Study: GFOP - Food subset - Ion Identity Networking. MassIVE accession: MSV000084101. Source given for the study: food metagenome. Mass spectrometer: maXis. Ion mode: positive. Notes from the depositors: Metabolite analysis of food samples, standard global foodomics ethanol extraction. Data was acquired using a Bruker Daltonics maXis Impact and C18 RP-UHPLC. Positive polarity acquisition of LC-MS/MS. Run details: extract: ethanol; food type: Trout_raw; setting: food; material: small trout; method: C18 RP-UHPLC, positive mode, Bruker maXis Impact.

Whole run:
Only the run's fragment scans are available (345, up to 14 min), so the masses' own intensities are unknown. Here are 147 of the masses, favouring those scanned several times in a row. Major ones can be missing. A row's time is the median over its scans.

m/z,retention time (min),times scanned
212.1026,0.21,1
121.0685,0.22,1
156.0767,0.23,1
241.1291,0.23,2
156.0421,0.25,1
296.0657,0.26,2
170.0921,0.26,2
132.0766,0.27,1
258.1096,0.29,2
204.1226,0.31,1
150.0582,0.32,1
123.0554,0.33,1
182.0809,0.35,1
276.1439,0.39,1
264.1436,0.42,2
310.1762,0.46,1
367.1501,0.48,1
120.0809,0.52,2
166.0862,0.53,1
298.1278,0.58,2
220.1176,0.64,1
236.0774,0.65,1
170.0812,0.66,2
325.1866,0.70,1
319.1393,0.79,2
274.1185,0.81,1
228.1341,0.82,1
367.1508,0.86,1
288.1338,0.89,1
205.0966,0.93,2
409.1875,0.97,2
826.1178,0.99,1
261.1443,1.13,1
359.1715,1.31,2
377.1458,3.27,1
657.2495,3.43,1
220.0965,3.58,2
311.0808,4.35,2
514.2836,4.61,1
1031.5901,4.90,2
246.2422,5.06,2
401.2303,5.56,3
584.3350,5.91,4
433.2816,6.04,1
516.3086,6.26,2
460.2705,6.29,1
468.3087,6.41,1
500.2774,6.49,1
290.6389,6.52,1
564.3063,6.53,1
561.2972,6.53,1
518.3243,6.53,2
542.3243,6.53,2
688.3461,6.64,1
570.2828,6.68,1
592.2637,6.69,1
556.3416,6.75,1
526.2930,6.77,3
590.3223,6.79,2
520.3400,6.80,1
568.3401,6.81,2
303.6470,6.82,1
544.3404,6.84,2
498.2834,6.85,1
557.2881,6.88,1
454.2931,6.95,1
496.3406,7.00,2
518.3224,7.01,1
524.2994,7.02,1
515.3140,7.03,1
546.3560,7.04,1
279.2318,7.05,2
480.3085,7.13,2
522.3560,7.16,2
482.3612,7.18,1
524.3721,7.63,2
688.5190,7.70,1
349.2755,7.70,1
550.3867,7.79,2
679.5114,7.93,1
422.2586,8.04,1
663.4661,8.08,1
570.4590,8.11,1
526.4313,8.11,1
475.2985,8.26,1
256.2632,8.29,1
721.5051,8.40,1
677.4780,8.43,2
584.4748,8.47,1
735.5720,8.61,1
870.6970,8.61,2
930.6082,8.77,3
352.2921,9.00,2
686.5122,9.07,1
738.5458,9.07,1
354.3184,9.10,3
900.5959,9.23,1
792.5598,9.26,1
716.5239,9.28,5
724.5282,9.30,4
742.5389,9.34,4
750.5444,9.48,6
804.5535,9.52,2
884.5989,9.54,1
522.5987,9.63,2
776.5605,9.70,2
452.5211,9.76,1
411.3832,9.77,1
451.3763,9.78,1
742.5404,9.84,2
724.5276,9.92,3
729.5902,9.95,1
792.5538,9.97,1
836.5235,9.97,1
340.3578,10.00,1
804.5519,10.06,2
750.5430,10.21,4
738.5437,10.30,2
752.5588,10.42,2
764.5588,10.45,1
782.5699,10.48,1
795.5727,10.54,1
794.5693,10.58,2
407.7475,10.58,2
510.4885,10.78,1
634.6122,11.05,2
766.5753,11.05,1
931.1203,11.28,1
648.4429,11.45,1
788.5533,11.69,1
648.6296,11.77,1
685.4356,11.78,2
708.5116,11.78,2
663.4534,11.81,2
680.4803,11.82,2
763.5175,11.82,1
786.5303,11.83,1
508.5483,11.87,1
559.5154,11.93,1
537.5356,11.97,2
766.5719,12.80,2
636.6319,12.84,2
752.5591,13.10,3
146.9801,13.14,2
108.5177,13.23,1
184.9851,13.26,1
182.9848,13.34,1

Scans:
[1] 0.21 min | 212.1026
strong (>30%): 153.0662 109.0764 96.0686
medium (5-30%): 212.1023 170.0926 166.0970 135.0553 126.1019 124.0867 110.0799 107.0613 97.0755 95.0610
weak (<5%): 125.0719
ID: Likely N-Acetyl-3-methylhistidine, CC(=O)NC(Cc1cncn1C)C(=O)O (C9H13N3O3, [M+H]+). (p = 0.78). Likely class: Carboxylic acids and derivatives.
Chance of each structure for C9H13N3O3 [M+H]+:
  0.78 N-Acetyl-3-methylhistidine, CC(=O)NC(Cc1cncn1C)C(=O)O
  0.03 N-Acetyl-1-methyl-histidine, CC(=O)NC(Cc1cn(C)cn1)C(=O)O
  0.19 something else
Peak formulas, by exact mass:
  95.0610 = C5H7N2+ from *Cc1cncn1C
  97.0755 = C5H9N2+ from *Cc1cncn1C
  107.0613 = C6H7N2+
  109.0764 = C6H9N2+
  124.0867 = C6H10N3+ (loss of C3H4O3)
  125.0719 = C6H9N2O+ (loss of C3H5NO2)
  126.1019 = C6H12N3+ (loss of C3H2O3)
  135.0553 = C7H7N2O+ (loss of C2H7NO2)
  153.0662 = C7H9N2O2+ from *C(Cc1cncn1C)C(=O)O
  166.0970 = C8H12N3O+ (loss of CH2O2)
  170.0926 = C7H12N3O2+ (loss of C2H2O)
  212.1023 = C9H14N3O3+ (precursor)

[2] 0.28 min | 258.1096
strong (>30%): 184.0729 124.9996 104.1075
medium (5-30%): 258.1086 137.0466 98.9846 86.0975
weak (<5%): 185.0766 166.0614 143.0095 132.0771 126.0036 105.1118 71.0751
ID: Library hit: Glycero-3-phosphocholine; C8H20NO6P; [M+H]+; C[N+](C)(C)CCOP(=O)([O-])OCC(O)CO. Compound class: Lipids and lipid-like molecules > Glycerophospholipids.
Peak formulas, by exact mass:
  98.9846 = H4O4P+
  104.1075 = C5H14NO+ choline
  124.9996 = C2H6O4P+
  258.1086 = C8H21NO6P+ (precursor)

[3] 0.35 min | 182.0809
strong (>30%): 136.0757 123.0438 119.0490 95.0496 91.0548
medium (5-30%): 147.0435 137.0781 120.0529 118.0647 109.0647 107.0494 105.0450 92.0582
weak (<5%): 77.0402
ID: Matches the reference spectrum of Tyrosine. Formula C9H11NO3, ion [M+H]+, structure NC(Cc1ccc(O)cc1)C(=O)O. Belongs to Organic acids and derivatives / Carboxylic acids and derivatives.
Peak formulas, by exact mass:
  91.0548 = C7H7+ benzyl/tropylium
  95.0496 = C6H7O+ from *c1ccc(O)cc1
  107.0494 = C7H7O+ hydroxybenzyl
  109.0647 = C7H9O+ from *Cc1ccc(O)cc1
  118.0647 = C8H8N+ (loss of CH2O2 + H2O)
  119.0490 = C8H7O+ (loss of CH5NO2)
  123.0438 = C7H7O2+ (loss of C2H5NO)
  136.0757 = C8H10NO+ tyrosine immonium
  147.0435 = C9H7O2+ (loss of H2O + NH3)

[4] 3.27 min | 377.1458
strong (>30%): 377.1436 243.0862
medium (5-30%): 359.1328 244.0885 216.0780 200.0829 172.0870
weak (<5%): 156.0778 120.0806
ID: [M+H]+ of Riboflavin (C17H20N4O6); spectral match. Cc1cc2nc3c(O)nc(=O)nc-3n(CC(O)C(O)C(O)CO)c2cc1C Isomers are not excluded. Class: Pteridines and derivatives.
Peak formulas, by exact mass:
  172.0870 = C10H10N3+
  216.0780 = C13H12O3+•
  243.0862 = C11H15O6+
  377.1436 = C17H21N4O6+ (precursor)

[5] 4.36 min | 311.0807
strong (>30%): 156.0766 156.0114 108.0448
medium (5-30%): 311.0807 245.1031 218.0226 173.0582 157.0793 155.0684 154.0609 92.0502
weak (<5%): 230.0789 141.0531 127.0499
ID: Likely Sulfadimethoxine, COc1cc(NS(=O)(=O)c2ccc(N)cc2)nc(OC)n1 (C12H14N4O4S, [M+H]+). (p = 0.79). Likely class: Benzene and substituted derivatives.
Chance of each structure for C12H14N4O4S [M+H]+:
  0.79 Sulfadimethoxine, COc1cc(NS(=O)(=O)c2ccc(N)cc2)nc(OC)n1
  0.09 sulphamoprine, COc1cc(OC)nc(NS(=O)(=O)c2ccc(N)cc2)n1
  0.05 Sulfadoxine, COc1ncnc(NS(=O)(=O)c2ccc(N)cc2)c1OC
  0.07 something else
Peak formulas, by exact mass:
  92.0502 = C6H6N+ from *c1ccc(N)cc1
  108.0448 = C6H6NO+
  154.0609 = C6H8N3O2+ from *Nc1cc(OC)nc(OC)n1
  156.0114 = C6H6NO2S+ from *S(=O)(=O)c1ccc(N)cc1
  156.0766 = C6H10N3O2+ from *Nc1cc(OC)nc(OC)n1
  218.0226 = C6H8N3O4S+ from *S(=O)(=O)Nc1cc(OC)nc(OC)n1
  245.1031 = C12H13N4O2+ (loss of H2O2S)
  311.0807 = C12H15N4O4S+ (precursor)

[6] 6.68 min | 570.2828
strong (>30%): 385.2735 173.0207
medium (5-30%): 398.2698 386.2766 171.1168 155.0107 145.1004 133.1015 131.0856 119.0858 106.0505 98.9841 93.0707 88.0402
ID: C28H44NO9P, seen as [M+H]+: LPS 22:6. Compound class: lysophosphatidylserine.
Peak formulas, by exact mass:
  93.0707 = C7H9+
  98.9841 = H4O4P+
  106.0505 = C3H8NO3+
  119.0858 = C9H11+
  131.0856 = C10H11+
  133.1015 = C10H13+
  145.1004 = C11H13+
  155.0107 = C3H8O5P+
  171.1168 = C13H15+
  173.0207 = C3H10O6P+
  385.2735 = C25H37O3+
  398.2698 = C25H36NO3+

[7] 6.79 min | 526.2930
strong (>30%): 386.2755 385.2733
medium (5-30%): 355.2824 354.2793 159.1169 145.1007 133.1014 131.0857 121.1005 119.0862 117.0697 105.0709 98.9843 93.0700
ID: Lipid: LPE 22:6 (C27H44NO7P, [M+H]+).
Peak formulas, by exact mass:
  93.0700 = C7H9+
  98.9843 = H4O4P+
  105.0709 = C8H9+
  117.0697 = C9H9+
  119.0862 = C9H11+
  121.1005 = C9H13+
  131.0857 = C10H11+
  133.1014 = C10H13+
  145.1007 = C11H13+
  159.1169 = C12H15+
  354.2793 = C24H36NO+
  385.2733 = C25H37O3+

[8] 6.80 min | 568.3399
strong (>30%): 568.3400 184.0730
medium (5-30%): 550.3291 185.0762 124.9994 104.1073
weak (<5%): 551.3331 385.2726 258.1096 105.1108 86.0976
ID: [M+H]+ of LPC 22:6, C30H50NO7P (rule-based lipid annotation).
Peak formulas, by exact mass:
  104.1073 = C5H14NO+
  124.9994 = C2H6O4P+
  550.3291 = C30H49NO6P+ (loss of H2O)
  568.3400 = C30H51NO7P+ (precursor)

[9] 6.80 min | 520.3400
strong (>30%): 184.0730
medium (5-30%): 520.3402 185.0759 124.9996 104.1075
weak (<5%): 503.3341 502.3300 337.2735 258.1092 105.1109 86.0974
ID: lysophosphatidylcholine; LPC 18:2; C26H50NO7P; [M+H]+.
Peak formulas, by exact mass:
  104.1075 = C5H14NO+
  124.9996 = C2H6O4P+
  520.3402 = C26H51NO7P+ (precursor)

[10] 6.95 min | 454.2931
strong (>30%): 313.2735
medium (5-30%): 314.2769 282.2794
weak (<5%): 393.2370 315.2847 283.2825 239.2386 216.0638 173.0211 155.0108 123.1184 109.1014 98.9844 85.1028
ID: Lipid: LPE 16:0 (C21H44NO7P, [M+H]+).
Peak formulas, by exact mass:
  282.2794 = C18H36NO+
  313.2735 = C19H37O3+

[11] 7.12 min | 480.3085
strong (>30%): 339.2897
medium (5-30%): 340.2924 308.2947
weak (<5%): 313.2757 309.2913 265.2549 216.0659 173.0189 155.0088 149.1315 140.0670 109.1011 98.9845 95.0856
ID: [M+H]+ of LPE 18:1, C23H46NO7P (rule-based lipid annotation). The chain is known only by its carbons and double bonds.
Peak formulas, by exact mass:
  308.2947 = C20H38NO+
  339.2897 = C21H39O3+

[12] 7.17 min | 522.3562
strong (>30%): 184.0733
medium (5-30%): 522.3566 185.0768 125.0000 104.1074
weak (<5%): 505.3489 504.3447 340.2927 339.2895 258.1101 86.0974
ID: LPC 18:1, C26H52NO7P, [M+H]+; lysophosphatidylcholine by its class-specific fragments.
Peak formulas, by exact mass:
  104.1074 = C5H14NO+
  125.0000 = C2H6O4P+
  504.3447 = C26H51NO6P+ (loss of H2O)
  522.3566 = C26H53NO7P+ (precursor)

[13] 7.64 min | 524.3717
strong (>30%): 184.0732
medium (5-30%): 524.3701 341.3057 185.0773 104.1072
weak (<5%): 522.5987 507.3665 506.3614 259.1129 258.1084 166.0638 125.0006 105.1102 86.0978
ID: Fragments are those of a lysophosphatidylcholine. Mass fits LPC 18:0, C26H54NO7P, as [M+H]+. The spectrum gives chain length, not branching or attachment site.
Peak formulas, by exact mass:
  104.1072 = C5H14NO+
  125.0006 = C2H6O4P+
  341.3057 = C21H41O3+
  506.3614 = C26H53NO6P+ (loss of H2O)
  524.3701 = C26H55NO7P+ (precursor)

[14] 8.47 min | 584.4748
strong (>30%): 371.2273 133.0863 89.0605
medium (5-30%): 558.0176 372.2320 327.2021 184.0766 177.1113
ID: [M+NH4]+ of C30H62O9; a weak lead is CCCCCCCCCCCCCCOCCOCCOCCOCCOCCOCCOCCOCCO or something close to it. (p = 0.57). Likely class: Organooxygen compounds.
Peak formulas, by exact mass:
  89.0605 = C4H9O2+
  133.0863 = C6H13O3+
  177.1113 = C8H17O4+
  327.2021 = C14H31O8+
  371.2273 = C16H35O9+

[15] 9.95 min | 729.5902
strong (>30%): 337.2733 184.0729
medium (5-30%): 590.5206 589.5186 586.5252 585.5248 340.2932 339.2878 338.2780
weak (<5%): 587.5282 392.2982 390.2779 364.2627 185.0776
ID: sphingomyelin; SM 36:2;O2; C41H81N2O6P; [M+H]+.
Peak formulas, by exact mass:
  337.2733 = C21H37O3+
  339.2878 = C21H39O3+

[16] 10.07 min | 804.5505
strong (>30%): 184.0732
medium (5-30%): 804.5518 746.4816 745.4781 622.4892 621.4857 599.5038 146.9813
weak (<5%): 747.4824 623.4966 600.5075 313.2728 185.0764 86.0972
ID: Lipid PC 38:7 (C46H78NO8P, [M+H]+); chains and positions are not fixed. (p = 0.94).
Peak formulas, by exact mass:
  599.5038 = C39H67O4+
  745.4781 = C43H70O8P+ (loss of C3H9N)
  804.5518 = C46H79NO8P+ (precursor)

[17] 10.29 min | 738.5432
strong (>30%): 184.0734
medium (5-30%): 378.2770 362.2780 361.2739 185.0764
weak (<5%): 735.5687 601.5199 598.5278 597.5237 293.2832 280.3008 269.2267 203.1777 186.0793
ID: ether phosphatidylcholine; PC O-34:5; C42H76NO7P; [M+H]+.
Peak formulas, by exact mass:
  293.2832 = C20H37O+
  361.2739 = C23H37O3+
  378.2770 = C19H41NO4P+

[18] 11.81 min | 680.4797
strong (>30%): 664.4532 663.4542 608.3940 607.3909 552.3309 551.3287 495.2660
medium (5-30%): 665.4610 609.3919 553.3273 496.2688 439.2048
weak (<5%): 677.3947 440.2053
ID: Likely Tris(2,4-di-tert-butylphenyl)phosphate, CC(C)(C)c1ccc(OP(=O)(Oc2ccc(C(C)(C)C)cc2C(C)(C)C)Oc2ccc(C(C)(C)C)cc2C(C)(C)C)c(C(C)(C)C)c1 (C42H63O4P, [M+NH4]+). (p = 0.80). Likely class: Organic phosphoric acids and derivatives.
Chance of each structure for C42H63O4P [M+NH4]+:
  0.80 Tris(2,4-di-tert-butylphenyl)phosphate, CC(C)(C)c1ccc(OP(=O)(Oc2ccc(C(C)(C)C)cc2C(C)(C)C)Oc2ccc(C(C)(C)C)cc2C(C)(C)C)c(C(C)(C)C)c1
  0.20 something else
Peak formulas, by exact mass:
  439.2048 = C26H32O4P+
  495.2660 = C30H40O4P+
  551.3287 = C34H48O4P+
  607.3909 = C38H56O4P+ (loss of C4H11N)
  663.4542 = C42H64O4P+ (loss of NH3)

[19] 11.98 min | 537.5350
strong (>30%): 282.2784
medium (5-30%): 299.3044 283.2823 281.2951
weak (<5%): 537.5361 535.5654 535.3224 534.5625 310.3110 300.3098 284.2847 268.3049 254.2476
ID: [M+H]+ of C34H68N2O2; a weak lead is N-[2-(hexadecanoylamino)ethyl]hexadecanamide, CCCCCCCCCCCCCCCC(=O)NCCNC(=O)CCCCCCCCCCCCCCC or something close to it. (p = 0.68). Likely class: Fatty Acyls.
Peak formulas, by exact mass:
  281.2951 = C18H37N2+
  282.2784 = C18H36NO+
  299.3044 = C18H39N2O+
  537.5361 = C34H69N2O2+ (precursor)

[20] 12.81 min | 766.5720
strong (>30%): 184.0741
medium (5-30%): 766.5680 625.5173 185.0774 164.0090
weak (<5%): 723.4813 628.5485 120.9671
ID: [M+H]+ of PC O-36:5, C44H80NO7P (rule-based lipid annotation). Only the total of carbons and double bonds is known.

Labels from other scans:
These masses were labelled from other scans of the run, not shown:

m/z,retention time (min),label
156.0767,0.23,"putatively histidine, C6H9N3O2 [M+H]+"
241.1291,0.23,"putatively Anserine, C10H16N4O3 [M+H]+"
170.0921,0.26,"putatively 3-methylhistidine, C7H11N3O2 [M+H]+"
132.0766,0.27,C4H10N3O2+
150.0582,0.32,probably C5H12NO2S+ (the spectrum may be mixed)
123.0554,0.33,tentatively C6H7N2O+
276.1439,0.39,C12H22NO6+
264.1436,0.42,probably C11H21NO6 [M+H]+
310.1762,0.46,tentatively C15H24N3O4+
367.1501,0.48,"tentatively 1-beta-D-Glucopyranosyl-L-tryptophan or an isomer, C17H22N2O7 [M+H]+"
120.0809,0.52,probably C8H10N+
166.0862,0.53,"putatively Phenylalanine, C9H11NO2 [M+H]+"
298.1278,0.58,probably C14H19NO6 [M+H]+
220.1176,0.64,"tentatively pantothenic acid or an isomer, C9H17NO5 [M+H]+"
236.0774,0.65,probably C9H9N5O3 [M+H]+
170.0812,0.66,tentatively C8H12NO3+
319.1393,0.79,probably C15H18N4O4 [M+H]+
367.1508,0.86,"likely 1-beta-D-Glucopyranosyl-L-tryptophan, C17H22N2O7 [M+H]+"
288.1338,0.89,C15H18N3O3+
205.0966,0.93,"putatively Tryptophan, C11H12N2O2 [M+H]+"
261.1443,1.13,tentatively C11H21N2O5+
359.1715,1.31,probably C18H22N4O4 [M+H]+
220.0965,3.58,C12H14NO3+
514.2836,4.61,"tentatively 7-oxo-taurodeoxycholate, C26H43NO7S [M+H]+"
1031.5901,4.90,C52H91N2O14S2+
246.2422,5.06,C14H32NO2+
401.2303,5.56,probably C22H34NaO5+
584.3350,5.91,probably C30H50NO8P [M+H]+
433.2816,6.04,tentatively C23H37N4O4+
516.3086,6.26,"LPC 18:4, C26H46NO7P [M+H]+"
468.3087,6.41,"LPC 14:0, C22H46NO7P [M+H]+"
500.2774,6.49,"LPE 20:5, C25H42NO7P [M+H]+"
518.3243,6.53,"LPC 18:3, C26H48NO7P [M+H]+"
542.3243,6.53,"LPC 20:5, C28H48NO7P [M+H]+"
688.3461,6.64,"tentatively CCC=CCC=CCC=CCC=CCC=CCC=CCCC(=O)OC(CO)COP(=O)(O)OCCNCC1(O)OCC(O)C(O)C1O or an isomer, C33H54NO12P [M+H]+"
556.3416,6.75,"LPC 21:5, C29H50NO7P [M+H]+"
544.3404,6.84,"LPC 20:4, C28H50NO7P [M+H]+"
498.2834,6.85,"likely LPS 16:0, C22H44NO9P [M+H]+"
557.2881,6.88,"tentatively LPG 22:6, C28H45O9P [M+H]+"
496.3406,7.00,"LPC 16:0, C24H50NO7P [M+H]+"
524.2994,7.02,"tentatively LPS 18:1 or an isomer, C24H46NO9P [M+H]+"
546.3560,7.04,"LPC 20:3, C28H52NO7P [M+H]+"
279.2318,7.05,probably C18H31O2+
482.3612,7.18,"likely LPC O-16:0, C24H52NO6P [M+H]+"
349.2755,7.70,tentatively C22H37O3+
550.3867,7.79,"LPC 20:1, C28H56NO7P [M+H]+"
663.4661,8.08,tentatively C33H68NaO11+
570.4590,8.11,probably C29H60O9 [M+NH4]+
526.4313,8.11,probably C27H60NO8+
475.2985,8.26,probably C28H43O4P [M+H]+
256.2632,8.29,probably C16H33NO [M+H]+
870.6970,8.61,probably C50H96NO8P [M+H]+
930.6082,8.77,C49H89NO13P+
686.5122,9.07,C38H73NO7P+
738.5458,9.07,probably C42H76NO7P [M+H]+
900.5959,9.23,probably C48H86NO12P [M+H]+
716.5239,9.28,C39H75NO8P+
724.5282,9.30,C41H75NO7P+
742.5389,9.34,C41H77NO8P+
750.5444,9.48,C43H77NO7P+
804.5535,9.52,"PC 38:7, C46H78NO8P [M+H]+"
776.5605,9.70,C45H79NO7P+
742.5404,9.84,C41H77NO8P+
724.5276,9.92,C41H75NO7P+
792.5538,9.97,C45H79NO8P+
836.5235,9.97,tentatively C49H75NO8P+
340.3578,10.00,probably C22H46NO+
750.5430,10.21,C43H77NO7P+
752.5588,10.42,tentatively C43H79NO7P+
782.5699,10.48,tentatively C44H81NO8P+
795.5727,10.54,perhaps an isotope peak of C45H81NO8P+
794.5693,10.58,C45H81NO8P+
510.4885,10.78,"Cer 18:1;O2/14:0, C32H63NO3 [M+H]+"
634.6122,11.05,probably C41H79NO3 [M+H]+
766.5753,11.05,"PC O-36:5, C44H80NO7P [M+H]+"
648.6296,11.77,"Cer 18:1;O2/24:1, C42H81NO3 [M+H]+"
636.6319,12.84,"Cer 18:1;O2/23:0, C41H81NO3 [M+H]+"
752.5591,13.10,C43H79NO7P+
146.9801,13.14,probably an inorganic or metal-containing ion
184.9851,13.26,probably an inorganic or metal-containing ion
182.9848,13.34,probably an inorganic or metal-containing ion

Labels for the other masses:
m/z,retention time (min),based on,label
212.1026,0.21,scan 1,"likely N-Acetyl-3-methylhistidine, C9H13N3O3 [M+H]+"
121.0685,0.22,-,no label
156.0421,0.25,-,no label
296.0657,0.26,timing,probably [M+K]+ of the molecule that gives 258.1096 (putatively Glycero-3-phosphocholine)
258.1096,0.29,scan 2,"putatively Glycero-3-phosphocholine, C8H20NO6P [M+H]+"
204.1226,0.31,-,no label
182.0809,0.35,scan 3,"putatively Tyrosine, C9H11NO3 [M+H]+"
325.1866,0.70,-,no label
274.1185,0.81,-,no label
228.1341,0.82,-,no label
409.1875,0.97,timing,probably [2M+H]+ of the molecule that gives 205.0966 (putatively Tryptophan)
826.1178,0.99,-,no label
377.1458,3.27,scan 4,"putatively Riboflavin, C17H20N4O6 [M+H]+"
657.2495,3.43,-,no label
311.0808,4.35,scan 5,"likely Sulfadimethoxine, C12H14N4O4S [M+H]+, often an added standard"
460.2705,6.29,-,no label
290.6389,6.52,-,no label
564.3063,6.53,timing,probably [M+Na]+ of the molecule that gives 542.3243 (LPC 20:5)
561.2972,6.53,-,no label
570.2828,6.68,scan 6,"putatively LPS 22:6, C28H44NO9P [M+H]+"
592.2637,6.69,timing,probably [M+Na]+ of the molecule that gives 570.2828 (putatively LPS 22:6)
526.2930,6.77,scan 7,"LPE 22:6, C27H44NO7P [M+H]+"
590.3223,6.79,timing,probably [M+Na]+ of the molecule that gives 568.3401 (LPC 22:6)
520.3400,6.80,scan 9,"LPC 18:2, C26H50NO7P [M+H]+"
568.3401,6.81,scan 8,"LPC 22:6, C30H50NO7P [M+H]+"
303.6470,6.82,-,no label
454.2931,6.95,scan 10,"LPE 16:0, C21H44NO7P [M+H]+"
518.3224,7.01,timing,probably [M+Na]+ of the molecule that gives 496.3406 (LPC 16:0)
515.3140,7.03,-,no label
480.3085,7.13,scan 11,"LPE 18:1, C23H46NO7P [M+H]+"
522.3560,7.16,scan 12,"LPC 18:1, C26H52NO7P [M+H]+"
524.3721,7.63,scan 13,"LPC 18:0, C26H54NO7P [M+H]+"
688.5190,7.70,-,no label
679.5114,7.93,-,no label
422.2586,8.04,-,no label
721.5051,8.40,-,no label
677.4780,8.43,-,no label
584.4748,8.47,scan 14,"tentatively CCCCCCCCCCCCCCOCCOCCOCCOCCOCCOCCOCCOCCO or an isomer, C30H62O9 [M+NH4]+, usually a lab contaminant"
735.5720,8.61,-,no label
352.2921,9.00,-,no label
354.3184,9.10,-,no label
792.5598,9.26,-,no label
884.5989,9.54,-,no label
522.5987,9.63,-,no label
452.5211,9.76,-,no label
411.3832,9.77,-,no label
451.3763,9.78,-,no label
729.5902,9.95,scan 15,"SM 36:2;O2, C41H81N2O6P [M+H]+"
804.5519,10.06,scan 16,"PC 38:7, C46H78NO8P [M+H]+"
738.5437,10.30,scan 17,"PC O-34:5, C42H76NO7P [M+H]+"
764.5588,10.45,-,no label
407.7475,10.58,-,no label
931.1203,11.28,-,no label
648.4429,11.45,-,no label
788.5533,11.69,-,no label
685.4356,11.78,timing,"probably [M+Na]+ of the molecule that gives 680.4803 (likely Tris(2,4-di-tert-butylphenyl)phosphate), usually a lab contaminant"
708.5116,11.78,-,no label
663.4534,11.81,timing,"probably [M+H]+ of the molecule that gives 680.4803 (likely Tris(2,4-di-tert-butylphenyl)phosphate), usually a lab contaminant"
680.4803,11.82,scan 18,"likely Tris(2,4-di-tert-butylphenyl)phosphate, C42H63O4P [M+NH4]+, usually a lab contaminant"
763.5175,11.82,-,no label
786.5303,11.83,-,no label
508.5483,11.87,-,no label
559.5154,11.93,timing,"probably [M+Na]+ of the molecule that gives 537.5356 (tentatively N-[2-(hexadecanoylamino)ethyl]hexadecanamide or an isomer), usually a lab contaminant"
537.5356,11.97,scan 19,"tentatively N-[2-(hexadecanoylamino)ethyl]hexadecanamide or an isomer, C34H68N2O2 [M+H]+, usually a lab contaminant"
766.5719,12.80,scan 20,"PC O-36:5, C44H80NO7P [M+H]+"
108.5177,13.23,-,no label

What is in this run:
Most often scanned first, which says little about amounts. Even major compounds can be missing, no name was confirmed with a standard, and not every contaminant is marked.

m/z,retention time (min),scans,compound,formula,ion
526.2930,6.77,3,LPE 22:6,C27H44NO7P,[M+H]+
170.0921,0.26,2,putatively 3-methylhistidine,C7H11N3O2,[M+H]+
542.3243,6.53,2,LPC 20:5,C28H48NO7P,[M+H]+
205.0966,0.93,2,putatively Tryptophan,C11H12N2O2,[M+H]+
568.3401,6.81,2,LPC 22:6,C30H50NO7P,[M+H]+
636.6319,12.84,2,Cer 18:1;O2/23:0,C41H81NO3,[M+H]+
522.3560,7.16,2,LPC 18:1,C26H52NO7P,[M+H]+
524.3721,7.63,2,LPC 18:0,C26H54NO7P,[M+H]+
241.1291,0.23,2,putatively Anserine,C10H16N4O3,[M+H]+
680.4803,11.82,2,"likely Tris(2,4-di-tert-butylphenyl)phosphate, usually a lab contaminant",C42H63O4P,[M+NH4]+
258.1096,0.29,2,putatively Glycero-3-phosphocholine,C8H20NO6P,[M+H]+
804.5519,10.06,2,PC 38:7,C46H78NO8P,[M+H]+
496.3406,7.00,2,LPC 16:0,C24H50NO7P,[M+H]+
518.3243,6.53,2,LPC 18:3,C26H48NO7P,[M+H]+
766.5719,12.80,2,PC O-36:5,C44H80NO7P,[M+H]+
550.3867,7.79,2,LPC 20:1,C28H56NO7P,[M+H]+
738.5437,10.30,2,PC O-34:5,C42H76NO7P,[M+H]+
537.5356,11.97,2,"tentatively N-[2-(hexadecanoylamino)ethyl]hexadecanamide or an isomer, usually a lab contaminant",C34H68N2O2,[M+H]+
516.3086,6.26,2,LPC 18:4,C26H46NO7P,[M+H]+
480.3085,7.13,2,LPE 18:1,C23H46NO7P,[M+H]+
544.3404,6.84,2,LPC 20:4,C28H50NO7P,[M+H]+
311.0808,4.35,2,"likely Sulfadimethoxine, often an added standard",C12H14N4O4S,[M+H]+
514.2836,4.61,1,tentatively 7-oxo-taurodeoxycholate,C26H43NO7S,[M+H]+
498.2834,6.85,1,likely LPS 16:0,C22H44NO9P,[M+H]+
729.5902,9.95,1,SM 36:2;O2,C41H81N2O6P,[M+H]+
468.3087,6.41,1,LPC 14:0,C22H46NO7P,[M+H]+
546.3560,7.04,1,LPC 20:3,C28H52NO7P,[M+H]+
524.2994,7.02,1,tentatively LPS 18:1 or an isomer,C24H46NO9P,[M+H]+
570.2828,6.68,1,putatively LPS 22:6,C28H44NO9P,[M+H]+
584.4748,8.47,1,"tentatively CCCCCCCCCCCCCCOCCOCCOCCOCCOCCOCCOCCOCCO or an isomer, usually a lab contaminant",C30H62O9,[M+NH4]+
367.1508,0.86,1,likely 1-beta-D-Glucopyranosyl-L-tryptophan,C17H22N2O7,[M+H]+
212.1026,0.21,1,likely N-Acetyl-3-methylhistidine,C9H13N3O3,[M+H]+
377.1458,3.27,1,putatively Riboflavin,C17H20N4O6,[M+H]+
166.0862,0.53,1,putatively Phenylalanine,C9H11NO2,[M+H]+
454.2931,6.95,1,LPE 16:0,C21H44NO7P,[M+H]+
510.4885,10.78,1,Cer 18:1;O2/14:0,C32H63NO3,[M+H]+
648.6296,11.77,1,Cer 18:1;O2/24:1,C42H81NO3,[M+H]+
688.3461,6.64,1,tentatively CCC=CCC=CCC=CCC=CCC=CCC=CCCC(=O)OC(CO)COP(=O)(O)OCCNCC1(O)OCC(O)C(O)C1O or an isomer,C33H54NO12P,[M+H]+
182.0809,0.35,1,putatively Tyrosine,C9H11NO3,[M+H]+
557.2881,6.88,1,tentatively LPG 22:6,C28H45O9P,[M+H]+
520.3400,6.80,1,LPC 18:2,C26H50NO7P,[M+H]+
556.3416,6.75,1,LPC 21:5,C29H50NO7P,[M+H]+
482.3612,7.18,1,likely LPC O-16:0,C24H52NO6P,[M+H]+
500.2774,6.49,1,LPE 20:5,C25H42NO7P,[M+H]+
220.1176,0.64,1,tentatively pantothenic acid or an isomer,C9H17NO5,[M+H]+
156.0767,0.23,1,putatively histidine,C6H9N3O2,[M+H]+